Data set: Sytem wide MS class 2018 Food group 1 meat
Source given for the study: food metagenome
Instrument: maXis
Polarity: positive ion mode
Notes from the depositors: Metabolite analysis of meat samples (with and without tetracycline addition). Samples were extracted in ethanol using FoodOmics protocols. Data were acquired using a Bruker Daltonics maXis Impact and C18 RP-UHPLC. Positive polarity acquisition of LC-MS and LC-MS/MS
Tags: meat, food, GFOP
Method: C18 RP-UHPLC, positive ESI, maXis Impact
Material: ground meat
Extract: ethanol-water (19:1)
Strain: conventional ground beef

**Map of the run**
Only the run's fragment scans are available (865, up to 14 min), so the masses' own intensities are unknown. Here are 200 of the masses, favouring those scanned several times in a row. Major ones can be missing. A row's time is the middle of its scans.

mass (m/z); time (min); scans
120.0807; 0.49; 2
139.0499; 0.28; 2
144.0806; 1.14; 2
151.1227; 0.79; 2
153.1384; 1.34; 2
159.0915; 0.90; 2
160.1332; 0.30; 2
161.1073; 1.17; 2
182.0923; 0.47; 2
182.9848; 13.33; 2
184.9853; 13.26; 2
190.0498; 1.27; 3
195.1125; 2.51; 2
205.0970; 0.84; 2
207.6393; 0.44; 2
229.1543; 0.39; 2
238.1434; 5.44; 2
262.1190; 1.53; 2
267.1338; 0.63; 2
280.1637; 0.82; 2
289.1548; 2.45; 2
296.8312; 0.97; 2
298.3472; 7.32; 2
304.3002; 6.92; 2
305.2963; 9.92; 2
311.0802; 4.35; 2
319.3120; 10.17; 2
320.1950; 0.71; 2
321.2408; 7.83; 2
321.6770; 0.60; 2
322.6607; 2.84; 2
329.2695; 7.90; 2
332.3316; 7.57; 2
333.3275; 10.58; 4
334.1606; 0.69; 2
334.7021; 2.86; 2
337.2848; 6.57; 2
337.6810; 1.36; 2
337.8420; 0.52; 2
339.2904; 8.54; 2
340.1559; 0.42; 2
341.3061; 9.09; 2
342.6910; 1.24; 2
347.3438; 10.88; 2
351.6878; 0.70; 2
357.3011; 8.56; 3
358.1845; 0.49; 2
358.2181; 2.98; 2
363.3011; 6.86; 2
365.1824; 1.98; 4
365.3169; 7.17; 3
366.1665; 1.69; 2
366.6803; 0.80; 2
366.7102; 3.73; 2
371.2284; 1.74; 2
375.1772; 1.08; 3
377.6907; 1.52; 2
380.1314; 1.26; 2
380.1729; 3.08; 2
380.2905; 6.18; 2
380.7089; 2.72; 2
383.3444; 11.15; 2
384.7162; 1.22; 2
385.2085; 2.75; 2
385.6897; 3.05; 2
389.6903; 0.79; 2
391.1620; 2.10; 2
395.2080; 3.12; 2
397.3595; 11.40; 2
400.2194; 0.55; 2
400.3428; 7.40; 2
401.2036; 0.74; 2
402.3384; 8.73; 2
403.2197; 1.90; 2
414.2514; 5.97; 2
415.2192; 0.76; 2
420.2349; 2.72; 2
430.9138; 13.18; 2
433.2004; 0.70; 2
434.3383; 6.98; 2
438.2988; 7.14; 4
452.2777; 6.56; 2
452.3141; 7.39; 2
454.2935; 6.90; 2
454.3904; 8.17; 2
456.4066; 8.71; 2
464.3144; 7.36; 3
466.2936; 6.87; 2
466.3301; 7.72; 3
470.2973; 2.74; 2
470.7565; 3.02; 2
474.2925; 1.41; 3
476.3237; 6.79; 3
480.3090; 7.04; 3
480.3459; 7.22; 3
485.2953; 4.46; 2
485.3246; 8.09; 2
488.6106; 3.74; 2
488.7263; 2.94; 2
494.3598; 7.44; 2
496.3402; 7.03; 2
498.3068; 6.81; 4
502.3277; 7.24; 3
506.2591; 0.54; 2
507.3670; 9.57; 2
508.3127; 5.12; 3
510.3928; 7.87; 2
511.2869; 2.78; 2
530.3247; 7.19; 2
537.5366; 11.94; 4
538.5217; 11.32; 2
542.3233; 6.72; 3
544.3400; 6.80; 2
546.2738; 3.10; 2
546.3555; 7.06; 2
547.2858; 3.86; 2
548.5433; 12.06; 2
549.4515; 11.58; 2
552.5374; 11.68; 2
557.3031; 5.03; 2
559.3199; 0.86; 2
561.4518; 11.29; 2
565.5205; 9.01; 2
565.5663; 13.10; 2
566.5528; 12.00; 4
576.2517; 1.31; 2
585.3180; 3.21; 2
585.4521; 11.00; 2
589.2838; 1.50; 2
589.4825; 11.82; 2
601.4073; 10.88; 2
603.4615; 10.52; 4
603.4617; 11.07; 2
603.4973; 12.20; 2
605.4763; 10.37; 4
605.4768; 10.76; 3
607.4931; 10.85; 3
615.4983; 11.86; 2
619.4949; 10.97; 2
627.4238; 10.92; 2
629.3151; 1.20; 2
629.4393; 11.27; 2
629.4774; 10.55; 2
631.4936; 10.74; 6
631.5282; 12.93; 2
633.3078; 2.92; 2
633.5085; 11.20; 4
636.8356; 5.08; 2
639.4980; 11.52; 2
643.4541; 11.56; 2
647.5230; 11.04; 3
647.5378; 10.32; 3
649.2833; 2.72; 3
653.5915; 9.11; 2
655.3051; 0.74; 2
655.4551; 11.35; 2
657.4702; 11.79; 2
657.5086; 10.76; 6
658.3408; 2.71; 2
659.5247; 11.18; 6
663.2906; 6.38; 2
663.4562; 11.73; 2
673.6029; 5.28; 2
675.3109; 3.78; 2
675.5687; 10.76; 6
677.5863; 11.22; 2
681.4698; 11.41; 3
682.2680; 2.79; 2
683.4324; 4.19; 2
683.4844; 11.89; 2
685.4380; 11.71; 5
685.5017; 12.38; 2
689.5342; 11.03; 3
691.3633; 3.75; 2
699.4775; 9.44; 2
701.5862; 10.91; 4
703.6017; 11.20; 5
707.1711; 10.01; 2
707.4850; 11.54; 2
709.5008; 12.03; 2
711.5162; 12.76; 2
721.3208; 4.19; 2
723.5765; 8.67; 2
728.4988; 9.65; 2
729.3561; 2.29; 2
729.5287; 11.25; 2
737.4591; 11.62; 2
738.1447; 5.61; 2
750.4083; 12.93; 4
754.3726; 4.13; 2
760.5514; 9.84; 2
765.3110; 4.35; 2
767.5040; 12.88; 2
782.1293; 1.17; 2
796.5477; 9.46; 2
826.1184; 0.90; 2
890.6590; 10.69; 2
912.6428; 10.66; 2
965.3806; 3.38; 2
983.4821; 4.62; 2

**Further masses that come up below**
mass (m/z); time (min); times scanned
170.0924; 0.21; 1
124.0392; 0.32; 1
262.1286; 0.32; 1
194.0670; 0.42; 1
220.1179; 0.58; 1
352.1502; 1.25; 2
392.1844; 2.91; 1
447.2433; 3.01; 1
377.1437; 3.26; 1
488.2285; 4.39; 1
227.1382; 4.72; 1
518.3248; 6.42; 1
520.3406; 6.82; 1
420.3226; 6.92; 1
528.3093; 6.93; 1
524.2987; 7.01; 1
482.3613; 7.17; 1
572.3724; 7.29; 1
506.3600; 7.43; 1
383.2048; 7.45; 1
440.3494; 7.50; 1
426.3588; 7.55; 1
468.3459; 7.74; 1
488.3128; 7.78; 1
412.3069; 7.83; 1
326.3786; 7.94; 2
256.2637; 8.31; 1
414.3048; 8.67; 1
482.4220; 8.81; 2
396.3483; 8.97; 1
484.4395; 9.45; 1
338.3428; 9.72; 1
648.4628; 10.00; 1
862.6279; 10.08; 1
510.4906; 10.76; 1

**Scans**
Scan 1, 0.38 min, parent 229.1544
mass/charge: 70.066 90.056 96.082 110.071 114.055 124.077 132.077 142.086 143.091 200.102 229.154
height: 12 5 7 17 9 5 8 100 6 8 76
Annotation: [M]+ of C11H21N2O3; best candidate, uncertain: Tmap, CC(C(=O)N1CCCC1C(=O)[O-])[N+](C)(C)C. Estimated probability 0.65.
Structure candidates, most likely first:
  Tmap, CC(C(=O)N1CCCC1C(=O)[O-])[N+](C)(C)C as [M]+ 0.65
  C[N+](C)(C)CCC(=O)N1CCCC1C(=O)O as [M]+ (in silico) 0.03
  none of these 0.32
Fragment ions:
  90.056: C3H8NO2+
  114.055: C5H8NO2+
  142.086: C7H12NO2+ (C4H9NO lost)
  229.154: C11H21N2O3+ precursor

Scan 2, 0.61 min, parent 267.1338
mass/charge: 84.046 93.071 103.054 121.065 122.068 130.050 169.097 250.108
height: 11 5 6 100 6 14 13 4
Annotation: Likely gamma-glutamyltyramine, NC(CCC(=O)NCCc1ccc(O)cc1)C(=O)O (C13H18N2O4, [M+H]+). Estimated probability 0.71. Class: Carboxylic acids and derivatives.
Structure candidates for C13H18N2O4 [M+H]+, most likely first:
  gamma-glutamyltyramine, NC(CCC(=O)NCCc1ccc(O)cc1)C(=O)O 0.71
  none of these 0.29
Fragment ions:
  84.046: C4H6NO+
  93.071: C7H9+
  103.054: C8H7+
  121.065: C8H9O+ (*CCc1ccc(O)cc1)
  130.050: C5H8NO3+ (*C(=O)CCC(N)C(=O)O)
  169.097: C8H13N2O2+ (C5H6O2 lost)
  250.108: C13H16NO4+ (NH3 lost)

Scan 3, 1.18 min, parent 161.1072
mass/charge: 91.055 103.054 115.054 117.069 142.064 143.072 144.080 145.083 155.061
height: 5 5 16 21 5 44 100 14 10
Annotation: Likely Tryptamine, NCCc1c[nH]c2ccccc12 (C10H12N2, [M+H]+). Estimated probability 0.83. Class: Indoles and derivatives.
Structure candidates for C10H12N2 [M+H]+, most likely first:
  Tryptamine, NCCc1c[nH]c2ccccc12 0.83
  none of these 0.17
Fragment ions:
  91.055: C7H7+ (C3H6N2 lost)
  103.054: C8H7+ (C2H6N2 lost)
  115.054: C9H7+ (CH6N2 lost)
  117.069: C9H9+ (CH4N2 lost)
  143.072: C10H9N+•
  144.080: C10H10N+ (NH3 lost)

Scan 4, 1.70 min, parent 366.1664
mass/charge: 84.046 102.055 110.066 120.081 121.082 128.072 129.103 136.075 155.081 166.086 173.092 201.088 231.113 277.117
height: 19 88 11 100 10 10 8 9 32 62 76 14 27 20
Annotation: Tentatively Glu-Ala-Phe, CC(NC(=O)C(N)CCC(=O)O)C(=O)NC(Cc1ccccc1)C(=O)O or a related isomer (C17H23N3O6, [M+H]+). Estimated probability 0.53.
Structure candidates for C17H23N3O6 [M+H]+, most likely first:
  Glu-Ala-Phe, CC(NC(=O)C(N)CCC(=O)O)C(=O)NC(Cc1ccccc1)C(=O)O 0.19
  Ala-Glu-Phe, CC(N)C(=O)NC(CCC(=O)O)C(=O)NC(Cc1ccccc1)C(=O)O 0.09
  none of these 0.72
Fragment ions:
  102.055: C4H8NO2+
  120.081: C8H10N+
  129.103: C6H13N2O+
  155.081: C7H11N2O2+
  166.086: C9H12NO2+
  173.092: C7H13N2O3+
  201.088: C8H13N2O4+
  231.113: C13H15N2O2+
  277.117: C14H17N2O4+ (C3H7NO2 lost)

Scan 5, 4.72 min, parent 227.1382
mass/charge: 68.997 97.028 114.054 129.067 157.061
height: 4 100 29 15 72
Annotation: [M+H]+ of C11H18N2O3; best candidate, uncertain: pentobarbital, CCCC(C)C1(CC)C(=O)NC(=O)NC1=O. Estimated probability 0.58. Class: Azolidines.
Structure candidates for C11H18N2O3 [M+H]+, most likely first:
  pentobarbital, CCCC(C)C1(CC)C(=O)NC(=O)NC1=O 0.58
  5-ethyl-5-pentan-3-yl-1,3-diazinane-2,4,6-trione, CCC(CC)C1(CC)C(=O)NC(=O)NC1=O 0.06
  Amobarbital, CCC1(CCC(C)C)C(=O)N=C(O)NC1=O 0.06
  5-ethyl-1-pentan-2-yl-1,3-diazinane-2,4,6-trione, CCCC(C)N1C(=O)NC(=O)C(CC)C1=O 0.05
  none of these 0.25
Fragment ions:
  68.997: C3HO2+
  97.028: C5H5O2+
  114.054: C5H8NO2+
  129.067: C5H9N2O2+ (C6H10O lost)
  157.061: C6H9N2O3+ (C5H10 lost)

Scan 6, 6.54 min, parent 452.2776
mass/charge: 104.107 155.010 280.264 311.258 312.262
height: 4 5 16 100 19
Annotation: [M+H]+ of LPE 16:1, C21H42NO7P (rule-based lipid annotation). Double-bond position and branching are not determined.
Fragment ions:
  155.010: C3H8O5P+
  280.264: C18H34NO+
  311.258: C19H35O3+

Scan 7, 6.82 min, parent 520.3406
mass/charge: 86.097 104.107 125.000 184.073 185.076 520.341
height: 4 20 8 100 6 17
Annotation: lysophosphatidylcholine; LPC 18:2; C26H50NO7P; [M+H]+. Double-bond position and branching are not determined.
Fragment ions:
  86.097: C5H12N+
  104.107: C5H14NO+
  125.000: C2H6O4P+
  184.073: C5H15NO4P+
  520.341: C26H51NO7P+ precursor

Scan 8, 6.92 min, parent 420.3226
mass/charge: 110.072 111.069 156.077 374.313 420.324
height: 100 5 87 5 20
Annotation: A weak lead: FA 18:1 amide of histidine, C24H41N3O3, [M+H]+. Estimated probability 0.54.
Fragment ions:
  110.072: C5H8N3+
  156.077: C6H10N3O2+
  420.324: C24H42N3O3+ precursor

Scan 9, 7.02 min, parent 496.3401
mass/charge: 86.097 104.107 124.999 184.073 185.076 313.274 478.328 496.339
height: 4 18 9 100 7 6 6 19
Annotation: LPC 16:0, C24H50NO7P, [M+H]+; lysophosphatidylcholine by its class-specific fragments.
Fragment ions:
  86.097: C5H12N+
  104.107: C5H14NO+
  124.999: C2H6O4P+
  184.073: C5H15NO4P+
  313.274: C19H37O3+
  478.328: C24H49NO6P+ (H2O lost)
  496.339: C24H51NO7P+ precursor

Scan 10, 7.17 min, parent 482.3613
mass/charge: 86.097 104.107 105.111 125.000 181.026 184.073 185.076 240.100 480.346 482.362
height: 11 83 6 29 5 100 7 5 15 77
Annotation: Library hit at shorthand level: LPC O-16:0 | C24H52NO6P | [M+H]+. Branching and the place of the chain on the backbone are not determined. Belongs to ether lysophosphatidylcholine.
Fragment ions:
  86.097: C5H12N+
  104.107: C5H14NO+
  125.000: C2H6O4P+
  184.073: C5H15NO4P+
  482.362: C24H53NO6P+ precursor

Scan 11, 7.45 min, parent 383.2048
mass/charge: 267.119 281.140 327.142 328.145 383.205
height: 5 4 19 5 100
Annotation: Likely Tributyl citrate, CCCCOC(=O)CC(O)(CC(=O)OCCCC)C(=O)OCCCC (C18H32O7, [M+Na]+). Estimated probability 0.86. Class: Carboxylic acids and derivatives.
Structure candidates for C18H32O7 [M+Na]+, most likely first:
  Tributyl citrate, CCCCOC(=O)CC(O)(CC(=O)OCCCC)C(=O)OCCCC 0.86
  tris(2-methylpropyl) 2-hydroxypropane-1,2,3-tricarboxylate, CC(C)COC(=O)CC(O)(CC(=O)OCC(C)C)C(=O)OCC(C)C 0.06
  none of these 0.08
Fragment ions:
  267.119: C12H20NaO5+
  281.140: C15H21O5+
  327.142: C14H24NaO7+ (C4H8 lost)
  383.205: C18H32NaO7+ precursor

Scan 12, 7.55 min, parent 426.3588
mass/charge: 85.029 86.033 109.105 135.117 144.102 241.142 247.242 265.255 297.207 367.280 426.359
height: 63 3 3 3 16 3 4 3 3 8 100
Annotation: CAR 18:1, C25H47NO4, [M+H]+ (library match). Compound class: acylcarnitine.
Fragment ions:
  85.029: C4H5O2+
  135.117: C10H15+
  144.102: C7H14NO2+
  247.242: C18H31+
  426.359: C25H48NO4+ precursor

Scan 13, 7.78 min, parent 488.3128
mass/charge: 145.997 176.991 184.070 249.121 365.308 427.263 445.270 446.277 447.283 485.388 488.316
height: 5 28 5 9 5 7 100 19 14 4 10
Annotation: Likely the lipid LPE O-18:1 (C23H48NO6P, [M+Na]+). Estimated probability 0.70.
Fragment ions:
  445.270: C21H43NaO6P+ (C2H5N lost)
  447.283: C21H45NaO6P+ (C2H3N lost)
  488.316: C23H48NNaO6P+ precursor

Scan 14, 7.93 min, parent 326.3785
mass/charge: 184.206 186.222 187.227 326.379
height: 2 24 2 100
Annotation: Didecyl-dimethylammonium, CCCCCCCCCC[N+](C)(C)CCCCCCCCCC or a close isomer (C22H48N, [M]+). Estimated probability 0.96. Class: Organonitrogen compounds.
Fragment ions:
  184.206: C12H26N+
  186.222: C12H28N+
  326.379: C22H48N+ precursor

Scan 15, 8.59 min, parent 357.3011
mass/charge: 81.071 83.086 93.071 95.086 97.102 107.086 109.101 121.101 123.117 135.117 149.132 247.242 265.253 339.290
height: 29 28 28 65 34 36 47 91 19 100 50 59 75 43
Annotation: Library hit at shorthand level: MG 18:1 | C21H40O4 | [M+H]+. Double-bond position and branching are not determined. Compound class: monoacylglycerol.
Fragment ions:
  81.071: C6H9+
  83.086: C6H11+
  93.071: C7H9+
  95.086: C7H11+
  97.102: C7H13+
  107.086: C8H11+
  109.101: C8H13+
  121.101: C9H13+
  123.117: C9H15+
  135.117: C10H15+
  149.132: C11H17+
  247.242: C18H31+
  265.253: C18H33O+ (C3H8O3 lost)
  339.290: C21H39O3+ (H2O lost)

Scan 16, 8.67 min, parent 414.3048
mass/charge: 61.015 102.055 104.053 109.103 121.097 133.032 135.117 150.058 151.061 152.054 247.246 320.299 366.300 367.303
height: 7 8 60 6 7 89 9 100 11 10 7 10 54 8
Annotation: FA 18:1 amide of methionine, C23H43NO3S, [M+H]+ (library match). Belongs to N-acyl amide.
Fragment ions:
  102.055: C4H8NO2+
  104.053: C4H10NS+
  133.032: C5H9O2S+
  135.117: C10H15+
  150.058: C5H12NO2S+
  366.300: C22H40NO3+ (CH4S lost)

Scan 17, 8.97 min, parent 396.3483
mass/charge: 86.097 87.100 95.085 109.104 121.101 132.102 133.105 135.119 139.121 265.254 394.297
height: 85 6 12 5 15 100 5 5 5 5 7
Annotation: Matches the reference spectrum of FA 18:1 amide of leucine: C24H45NO3, ion [M+H]+. Belongs to N-acyl amide.
Fragment ions:
  86.097: C5H12N+
  95.085: C7H11+
  121.101: C9H13+
  132.102: C6H14NO2+
  265.254: C18H33O+

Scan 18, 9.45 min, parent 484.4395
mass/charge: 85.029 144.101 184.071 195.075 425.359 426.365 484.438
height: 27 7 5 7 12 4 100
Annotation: Fragments are those of a acylcarnitine. Mass fits CAR 22:0, C29H57NO4, as [M+H]+.
Fragment ions:
  85.029: C4H5O2+
  144.101: C7H14NO2+
  484.438: C29H58NO4+ precursor

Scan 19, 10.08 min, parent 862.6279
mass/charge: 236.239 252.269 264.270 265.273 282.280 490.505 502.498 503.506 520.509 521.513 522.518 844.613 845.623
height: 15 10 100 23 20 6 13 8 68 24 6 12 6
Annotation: [M+H]+ of Hex2Cer 18:1;O2/16:0, C46H87NO13; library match, given at the level the spectrum supports. Compound class: dihexosylceramide.
Fragment ions:
  252.269: C17H34N+
  264.270: C18H34N+
  282.280: C18H36NO+
  502.498: C34H64NO+
  520.509: C34H66NO2+
  844.613: C46H86NO12+ (H2O lost)

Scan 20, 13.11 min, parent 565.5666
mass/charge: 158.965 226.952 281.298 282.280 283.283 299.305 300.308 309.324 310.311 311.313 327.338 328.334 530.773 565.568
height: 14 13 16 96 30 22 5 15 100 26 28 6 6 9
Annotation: [M+H]+ of C36H72N2O2; probably N-[2-(hexadecanoylamino)ethyl]octadecanamide, CCCCCCCCCCCCCCCCCC(=O)NCCNC(=O)CCCCCCCCCCCCCCC or a near isomer. Estimated probability 0.72. Class: Fatty Acyls. A better scan would help confirm this.
Fragment ions:
  282.280: C18H36NO+
  299.305: C18H39N2O+
  310.311: C20H40NO+
  327.338: C20H43N2O+
  565.568: C36H73N2O2+ precursor

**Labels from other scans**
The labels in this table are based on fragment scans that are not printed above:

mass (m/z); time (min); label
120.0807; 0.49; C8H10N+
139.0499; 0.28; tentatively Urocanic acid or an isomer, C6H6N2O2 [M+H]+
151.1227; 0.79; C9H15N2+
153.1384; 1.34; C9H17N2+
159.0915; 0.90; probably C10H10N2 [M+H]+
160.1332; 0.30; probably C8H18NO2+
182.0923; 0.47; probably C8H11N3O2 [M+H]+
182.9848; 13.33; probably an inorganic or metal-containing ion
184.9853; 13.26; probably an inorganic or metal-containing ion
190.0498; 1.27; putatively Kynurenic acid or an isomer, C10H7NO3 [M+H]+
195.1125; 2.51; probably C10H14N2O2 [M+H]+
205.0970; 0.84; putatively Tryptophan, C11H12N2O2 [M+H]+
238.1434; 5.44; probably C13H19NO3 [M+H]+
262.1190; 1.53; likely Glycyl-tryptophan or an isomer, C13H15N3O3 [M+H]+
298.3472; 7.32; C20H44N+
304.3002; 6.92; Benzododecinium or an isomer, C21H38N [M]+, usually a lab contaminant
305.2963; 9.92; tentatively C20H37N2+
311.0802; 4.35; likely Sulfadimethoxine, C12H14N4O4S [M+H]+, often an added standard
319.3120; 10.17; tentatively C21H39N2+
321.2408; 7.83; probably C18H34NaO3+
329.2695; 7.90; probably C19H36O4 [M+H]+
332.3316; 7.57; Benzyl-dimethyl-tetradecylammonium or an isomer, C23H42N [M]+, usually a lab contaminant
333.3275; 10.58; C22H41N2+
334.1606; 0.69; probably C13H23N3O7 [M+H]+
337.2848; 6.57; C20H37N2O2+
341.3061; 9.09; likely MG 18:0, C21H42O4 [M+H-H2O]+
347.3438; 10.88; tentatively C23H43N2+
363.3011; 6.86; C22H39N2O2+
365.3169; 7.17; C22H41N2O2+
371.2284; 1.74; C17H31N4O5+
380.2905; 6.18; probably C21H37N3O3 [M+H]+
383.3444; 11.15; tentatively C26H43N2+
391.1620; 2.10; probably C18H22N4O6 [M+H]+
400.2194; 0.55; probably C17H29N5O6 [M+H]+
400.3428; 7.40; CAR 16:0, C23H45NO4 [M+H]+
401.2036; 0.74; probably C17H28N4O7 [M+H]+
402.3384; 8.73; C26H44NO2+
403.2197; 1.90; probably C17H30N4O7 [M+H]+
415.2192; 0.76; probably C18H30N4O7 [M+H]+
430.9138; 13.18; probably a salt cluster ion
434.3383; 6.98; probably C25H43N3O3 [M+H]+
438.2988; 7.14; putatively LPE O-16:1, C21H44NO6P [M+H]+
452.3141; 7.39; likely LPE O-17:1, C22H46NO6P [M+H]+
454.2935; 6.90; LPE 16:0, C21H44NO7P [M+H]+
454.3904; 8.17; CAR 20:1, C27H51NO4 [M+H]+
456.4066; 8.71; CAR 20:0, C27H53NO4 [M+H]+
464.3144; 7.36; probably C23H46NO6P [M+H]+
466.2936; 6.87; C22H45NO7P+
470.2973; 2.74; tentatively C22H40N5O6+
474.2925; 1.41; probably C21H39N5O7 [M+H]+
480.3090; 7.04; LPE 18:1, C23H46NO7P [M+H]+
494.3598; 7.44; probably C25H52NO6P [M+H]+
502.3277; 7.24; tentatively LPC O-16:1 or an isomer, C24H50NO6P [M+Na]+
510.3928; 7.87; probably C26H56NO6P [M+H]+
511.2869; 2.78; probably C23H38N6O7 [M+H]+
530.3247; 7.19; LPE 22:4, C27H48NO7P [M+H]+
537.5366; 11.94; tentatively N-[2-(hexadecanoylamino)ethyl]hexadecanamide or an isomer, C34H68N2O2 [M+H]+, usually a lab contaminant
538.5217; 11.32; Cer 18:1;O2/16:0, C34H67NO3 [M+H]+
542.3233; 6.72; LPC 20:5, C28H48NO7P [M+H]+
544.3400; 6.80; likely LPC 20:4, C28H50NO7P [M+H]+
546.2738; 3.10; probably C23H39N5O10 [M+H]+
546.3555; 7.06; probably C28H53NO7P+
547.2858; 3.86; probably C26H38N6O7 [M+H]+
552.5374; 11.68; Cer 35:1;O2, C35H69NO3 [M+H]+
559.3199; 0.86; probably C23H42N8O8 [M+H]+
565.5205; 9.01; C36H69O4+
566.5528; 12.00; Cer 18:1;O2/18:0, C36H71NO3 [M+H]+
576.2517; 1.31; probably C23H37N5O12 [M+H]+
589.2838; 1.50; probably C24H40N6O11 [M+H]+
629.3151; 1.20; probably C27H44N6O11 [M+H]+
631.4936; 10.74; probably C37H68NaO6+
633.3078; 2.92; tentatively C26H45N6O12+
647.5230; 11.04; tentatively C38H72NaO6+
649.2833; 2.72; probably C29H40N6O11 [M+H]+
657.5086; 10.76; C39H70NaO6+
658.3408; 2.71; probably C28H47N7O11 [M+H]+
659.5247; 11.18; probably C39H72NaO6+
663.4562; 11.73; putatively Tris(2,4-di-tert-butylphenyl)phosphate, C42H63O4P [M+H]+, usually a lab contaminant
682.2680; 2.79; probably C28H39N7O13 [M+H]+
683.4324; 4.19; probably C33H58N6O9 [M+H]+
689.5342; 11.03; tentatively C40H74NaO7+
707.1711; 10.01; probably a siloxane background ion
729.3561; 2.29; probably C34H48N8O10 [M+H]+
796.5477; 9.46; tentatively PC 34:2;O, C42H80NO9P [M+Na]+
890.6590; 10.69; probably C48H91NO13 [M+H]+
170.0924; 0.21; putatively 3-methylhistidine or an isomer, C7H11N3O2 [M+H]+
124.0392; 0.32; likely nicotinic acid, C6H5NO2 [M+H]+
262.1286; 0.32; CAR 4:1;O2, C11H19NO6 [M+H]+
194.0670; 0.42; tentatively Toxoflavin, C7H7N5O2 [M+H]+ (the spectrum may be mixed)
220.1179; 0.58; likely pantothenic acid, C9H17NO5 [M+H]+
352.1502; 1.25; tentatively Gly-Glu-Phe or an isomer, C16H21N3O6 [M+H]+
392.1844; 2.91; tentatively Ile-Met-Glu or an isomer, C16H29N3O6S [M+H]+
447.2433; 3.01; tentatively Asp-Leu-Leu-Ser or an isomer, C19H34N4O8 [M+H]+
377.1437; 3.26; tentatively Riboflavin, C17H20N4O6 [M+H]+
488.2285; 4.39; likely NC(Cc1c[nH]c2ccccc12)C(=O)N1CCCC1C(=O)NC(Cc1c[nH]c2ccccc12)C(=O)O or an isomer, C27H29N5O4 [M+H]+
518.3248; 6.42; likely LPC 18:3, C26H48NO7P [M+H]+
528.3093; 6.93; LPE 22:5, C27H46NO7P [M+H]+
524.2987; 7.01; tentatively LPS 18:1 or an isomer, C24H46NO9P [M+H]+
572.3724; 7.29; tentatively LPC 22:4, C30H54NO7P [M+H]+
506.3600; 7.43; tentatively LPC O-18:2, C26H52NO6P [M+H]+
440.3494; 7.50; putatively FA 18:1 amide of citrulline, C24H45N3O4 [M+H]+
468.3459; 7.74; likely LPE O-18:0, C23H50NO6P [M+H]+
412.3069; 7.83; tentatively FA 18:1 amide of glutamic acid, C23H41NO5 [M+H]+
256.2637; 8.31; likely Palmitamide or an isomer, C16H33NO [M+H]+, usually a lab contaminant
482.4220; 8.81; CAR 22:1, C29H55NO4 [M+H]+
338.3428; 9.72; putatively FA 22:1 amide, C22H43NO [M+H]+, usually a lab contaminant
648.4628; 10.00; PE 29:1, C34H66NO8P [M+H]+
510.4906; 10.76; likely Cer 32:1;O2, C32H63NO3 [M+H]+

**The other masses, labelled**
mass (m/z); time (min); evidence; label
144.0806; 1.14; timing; probably [M+H-NH3]+ of the molecule that gives 161.1073 (likely Tryptamine)
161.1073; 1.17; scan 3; likely Tryptamine, C10H12N2 [M+H]+
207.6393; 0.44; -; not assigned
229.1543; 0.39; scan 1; tentatively Tmap, C11H21N2O3 [M]+
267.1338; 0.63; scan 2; likely gamma-glutamyltyramine, C13H18N2O4 [M+H]+
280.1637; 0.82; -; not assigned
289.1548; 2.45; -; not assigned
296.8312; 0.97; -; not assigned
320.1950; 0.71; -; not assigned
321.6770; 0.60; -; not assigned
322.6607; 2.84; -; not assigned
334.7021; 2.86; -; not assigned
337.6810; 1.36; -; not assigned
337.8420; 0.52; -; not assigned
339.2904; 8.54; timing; probably [M+H-H2O]+ of the molecule that gives 357.3011 (putatively MG 18:1)
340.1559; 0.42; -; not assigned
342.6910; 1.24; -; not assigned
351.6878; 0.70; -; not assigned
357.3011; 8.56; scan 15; putatively MG 18:1, C21H40O4 [M+H]+
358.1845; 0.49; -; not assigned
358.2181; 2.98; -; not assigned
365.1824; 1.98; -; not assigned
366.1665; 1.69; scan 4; tentatively Glu-Ala-Phe or an isomer, C17H23N3O6 [M+H]+
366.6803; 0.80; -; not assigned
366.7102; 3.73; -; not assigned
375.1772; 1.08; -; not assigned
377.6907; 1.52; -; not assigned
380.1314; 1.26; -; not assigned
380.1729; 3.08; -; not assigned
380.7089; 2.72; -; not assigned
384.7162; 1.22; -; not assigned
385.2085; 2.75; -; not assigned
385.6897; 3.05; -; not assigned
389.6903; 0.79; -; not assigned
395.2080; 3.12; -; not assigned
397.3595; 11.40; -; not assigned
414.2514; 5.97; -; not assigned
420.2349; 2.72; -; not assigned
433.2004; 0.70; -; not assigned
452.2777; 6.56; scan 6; LPE 16:1, C21H42NO7P [M+H]+
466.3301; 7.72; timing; probably [M+H]+ of the molecule that gives 488.3128 (likely LPE O-18:1)
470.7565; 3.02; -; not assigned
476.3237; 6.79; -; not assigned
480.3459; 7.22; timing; probably [M+H]+ of the molecule that gives 502.3277 (tentatively LPC O-16:1 or an isomer)
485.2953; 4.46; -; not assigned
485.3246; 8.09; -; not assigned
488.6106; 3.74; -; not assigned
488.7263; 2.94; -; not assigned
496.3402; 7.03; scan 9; LPC 16:0, C24H50NO7P [M+H]+
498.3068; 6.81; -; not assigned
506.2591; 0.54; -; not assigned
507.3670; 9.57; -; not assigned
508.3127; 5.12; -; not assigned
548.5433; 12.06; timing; probably [M+H-H2O]+ of the molecule that gives 566.5528 (Cer 18:1;O2/18:0)
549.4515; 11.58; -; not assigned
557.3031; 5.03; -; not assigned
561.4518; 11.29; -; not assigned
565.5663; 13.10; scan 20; likely N-[2-(hexadecanoylamino)ethyl]octadecanamide or an isomer, C36H72N2O2 [M+H]+, usually a lab contaminant
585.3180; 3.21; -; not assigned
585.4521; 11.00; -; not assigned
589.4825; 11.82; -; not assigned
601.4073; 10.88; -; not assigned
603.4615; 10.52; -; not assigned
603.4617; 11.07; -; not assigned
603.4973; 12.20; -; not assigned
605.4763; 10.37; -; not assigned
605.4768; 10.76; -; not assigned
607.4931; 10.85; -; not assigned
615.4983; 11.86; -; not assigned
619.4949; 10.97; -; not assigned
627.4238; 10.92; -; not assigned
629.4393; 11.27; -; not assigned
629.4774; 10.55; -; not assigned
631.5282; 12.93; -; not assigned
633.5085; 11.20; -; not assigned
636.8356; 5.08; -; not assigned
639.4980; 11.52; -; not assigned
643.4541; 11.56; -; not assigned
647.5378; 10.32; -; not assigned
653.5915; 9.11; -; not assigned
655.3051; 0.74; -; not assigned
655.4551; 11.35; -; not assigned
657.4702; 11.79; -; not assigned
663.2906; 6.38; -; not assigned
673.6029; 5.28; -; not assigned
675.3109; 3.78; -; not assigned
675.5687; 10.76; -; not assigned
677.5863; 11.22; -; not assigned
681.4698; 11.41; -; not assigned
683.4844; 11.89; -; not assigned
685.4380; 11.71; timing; probably [M+Na]+ of the molecule that gives 663.4562 (putatively Tris(2,4-di-tert-butylphenyl)phosphate), usually a lab contaminant
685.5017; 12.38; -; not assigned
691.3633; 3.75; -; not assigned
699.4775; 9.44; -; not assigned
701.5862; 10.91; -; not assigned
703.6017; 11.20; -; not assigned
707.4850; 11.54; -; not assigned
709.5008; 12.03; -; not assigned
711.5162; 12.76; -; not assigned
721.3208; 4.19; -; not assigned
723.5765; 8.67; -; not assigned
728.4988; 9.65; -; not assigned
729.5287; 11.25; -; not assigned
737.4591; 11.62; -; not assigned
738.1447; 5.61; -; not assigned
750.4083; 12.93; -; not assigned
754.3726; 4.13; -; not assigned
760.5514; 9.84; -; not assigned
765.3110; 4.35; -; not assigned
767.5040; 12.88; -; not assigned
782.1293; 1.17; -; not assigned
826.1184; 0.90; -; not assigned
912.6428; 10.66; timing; probably [M+Na]+ of the molecule that gives 890.6590 (C48H91NO13)
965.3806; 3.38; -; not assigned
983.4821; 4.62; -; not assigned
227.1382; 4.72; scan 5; tentatively pentobarbital, C11H18N2O3 [M+H]+
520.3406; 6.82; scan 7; LPC 18:2, C26H50NO7P [M+H]+
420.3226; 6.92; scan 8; tentatively FA 18:1 amide of histidine, C24H41N3O3 [M+H]+
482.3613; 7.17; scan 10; putatively LPC O-16:0, C24H52NO6P [M+H]+
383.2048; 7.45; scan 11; likely Tributyl citrate, C18H32O7 [M+Na]+, usually a lab contaminant
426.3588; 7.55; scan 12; putatively CAR 18:1, C25H47NO4 [M+H]+
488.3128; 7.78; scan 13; likely LPE O-18:1, C23H48NO6P [M+Na]+
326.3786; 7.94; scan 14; Didecyl-dimethylammonium or an isomer, C22H48N [M]+, usually a lab contaminant
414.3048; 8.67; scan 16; putatively FA 18:1 amide of methionine, C23H43NO3S [M+H]+
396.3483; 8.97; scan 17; putatively FA 18:1 amide of leucine, C24H45NO3 [M+H]+
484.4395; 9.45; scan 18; CAR 22:0, C29H57NO4 [M+H]+
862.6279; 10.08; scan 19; putatively Hex2Cer 18:1;O2/16:0, C46H87NO13 [M+H]+

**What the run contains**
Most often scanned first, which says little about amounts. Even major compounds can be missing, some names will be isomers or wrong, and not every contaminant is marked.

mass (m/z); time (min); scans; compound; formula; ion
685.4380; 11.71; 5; putatively Tris(2,4-di-tert-butylphenyl)phosphate, usually a lab contaminant; C42H63O4P; probably [M+Na]+
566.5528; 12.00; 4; Cer 18:1;O2/18:0; C36H71NO3; [M+H]+
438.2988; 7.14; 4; putatively LPE O-16:1; C21H44NO6P; [M+H]+
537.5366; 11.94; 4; tentatively N-[2-(hexadecanoylamino)ethyl]hexadecanamide or an isomer, usually a lab contaminant; C34H68N2O2; [M+H]+
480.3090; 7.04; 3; LPE 18:1; C23H46NO7P; [M+H]+
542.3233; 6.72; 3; LPC 20:5; C28H48NO7P; [M+H]+
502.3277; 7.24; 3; tentatively LPC O-16:1 or an isomer; C24H50NO6P; [M+Na]+
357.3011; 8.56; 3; putatively MG 18:1; C21H40O4; [M+H]+
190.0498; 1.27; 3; putatively Kynurenic acid or an isomer; C10H7NO3; [M+H]+
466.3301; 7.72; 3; likely LPE O-18:1; C23H48NO6P; probably [M+H]+
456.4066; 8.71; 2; CAR 20:0; C27H53NO4; [M+H]+
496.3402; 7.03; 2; LPC 16:0; C24H50NO7P; [M+H]+
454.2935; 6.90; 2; LPE 16:0; C21H44NO7P; [M+H]+
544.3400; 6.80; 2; likely LPC 20:4; C28H50NO7P; [M+H]+
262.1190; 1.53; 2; likely Glycyl-tryptophan or an isomer; C13H15N3O3; [M+H]+
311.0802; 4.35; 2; likely Sulfadimethoxine, often an added standard; C12H14N4O4S; [M+H]+
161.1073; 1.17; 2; likely Tryptamine; C10H12N2; [M+H]+
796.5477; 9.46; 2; tentatively PC 34:2;O; C42H80NO9P; [M+Na]+
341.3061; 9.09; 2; likely MG 18:0; C21H42O4; [M+H-H2O]+
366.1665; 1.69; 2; tentatively Glu-Ala-Phe or an isomer; C17H23N3O6; [M+H]+
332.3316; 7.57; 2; Benzyl-dimethyl-tetradecylammonium or an isomer, usually a lab contaminant; C23H42N; [M]+
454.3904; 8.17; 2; CAR 20:1; C27H51NO4; [M+H]+
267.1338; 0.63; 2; likely gamma-glutamyltyramine; C13H18N2O4; [M+H]+
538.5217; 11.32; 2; Cer 18:1;O2/16:0; C34H67NO3; [M+H]+
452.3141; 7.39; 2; likely LPE O-17:1; C22H46NO6P; [M+H]+
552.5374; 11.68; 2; Cer 35:1;O2; C35H69NO3; [M+H]+
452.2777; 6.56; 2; LPE 16:1; C21H42NO7P; [M+H]+
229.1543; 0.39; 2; tentatively Tmap; C11H21N2O3; [M]+
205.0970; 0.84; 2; putatively Tryptophan; C11H12N2O2; [M+H]+
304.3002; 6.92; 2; Benzododecinium or an isomer, usually a lab contaminant; C21H38N; [M]+
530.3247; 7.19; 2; LPE 22:4; C27H48NO7P; [M+H]+
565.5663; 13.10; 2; likely N-[2-(hexadecanoylamino)ethyl]octadecanamide or an isomer, usually a lab contaminant; C36H72N2O2; [M+H]+
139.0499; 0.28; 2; tentatively Urocanic acid or an isomer; C6H6N2O2; [M+H]+
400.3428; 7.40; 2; CAR 16:0; C23H45NO4; [M+H]+
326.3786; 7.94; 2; Didecyl-dimethylammonium or an isomer, usually a lab contaminant; C22H48N; [M]+
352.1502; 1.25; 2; tentatively Gly-Glu-Phe or an isomer; C16H21N3O6; [M+H]+
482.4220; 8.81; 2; CAR 22:1; C29H55NO4; [M+H]+
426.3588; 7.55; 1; putatively CAR 18:1; C25H47NO4; [M+H]+
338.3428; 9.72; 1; putatively FA 22:1 amide, usually a lab contaminant; C22H43NO; [M+H]+
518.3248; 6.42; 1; likely LPC 18:3; C26H48NO7P; [M+H]+
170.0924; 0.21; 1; putatively 3-methylhistidine or an isomer; C7H11N3O2; [M+H]+
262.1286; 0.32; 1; CAR 4:1;O2; C11H19NO6; [M+H]+
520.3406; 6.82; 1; LPC 18:2; C26H50NO7P; [M+H]+
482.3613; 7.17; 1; putatively LPC O-16:0; C24H52NO6P; [M+H]+
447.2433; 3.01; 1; tentatively Asp-Leu-Leu-Ser or an isomer; C19H34N4O8; [M+H]+
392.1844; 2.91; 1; tentatively Ile-Met-Glu or an isomer; C16H29N3O6S; [M+H]+
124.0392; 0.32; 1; likely nicotinic acid; C6H5NO2; [M+H]+
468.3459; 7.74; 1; likely LPE O-18:0; C23H50NO6P; [M+H]+
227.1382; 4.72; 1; tentatively pentobarbital; C11H18N2O3; [M+H]+
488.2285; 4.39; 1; likely NC(Cc1c[nH]c2ccccc12)C(=O)N1CCCC1C(=O)NC(Cc1c[nH]c2ccccc12)C(=O)O or an isomer; C27H29N5O4; [M+H]+
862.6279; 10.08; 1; putatively Hex2Cer 18:1;O2/16:0; C46H87NO13; [M+H]+
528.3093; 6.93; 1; LPE 22:5; C27H46NO7P; [M+H]+
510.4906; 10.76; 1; likely Cer 32:1;O2; C32H63NO3; [M+H]+
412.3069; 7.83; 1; tentatively FA 18:1 amide of glutamic acid; C23H41NO5; [M+H]+
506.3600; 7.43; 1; tentatively LPC O-18:2; C26H52NO6P; [M+H]+
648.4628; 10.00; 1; PE 29:1; C34H66NO8P; [M+H]+
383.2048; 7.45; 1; likely Tributyl citrate, usually a lab contaminant; C18H32O7; [M+Na]+
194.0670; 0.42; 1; tentatively Toxoflavin (the spectrum may be mixed); C7H7N5O2; [M+H]+
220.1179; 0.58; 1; likely pantothenic acid; C9H17NO5; [M+H]+
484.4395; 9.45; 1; CAR 22:0; C29H57NO4; [M+H]+
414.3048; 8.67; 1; putatively FA 18:1 amide of methionine; C23H43NO3S; [M+H]+
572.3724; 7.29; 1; tentatively LPC 22:4; C30H54NO7P; [M+H]+
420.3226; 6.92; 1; tentatively FA 18:1 amide of histidine; C24H41N3O3; [M+H]+
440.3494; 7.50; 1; putatively FA 18:1 amide of citrulline; C24H45N3O4; [M+H]+
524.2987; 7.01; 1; tentatively LPS 18:1 or an isomer; C24H46NO9P; [M+H]+
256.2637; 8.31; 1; likely Palmitamide or an isomer, usually a lab contaminant; C16H33NO; [M+H]+
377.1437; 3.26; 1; tentatively Riboflavin; C17H20N4O6; [M+H]+
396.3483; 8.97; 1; putatively FA 18:1 amide of leucine; C24H45NO3; [M+H]+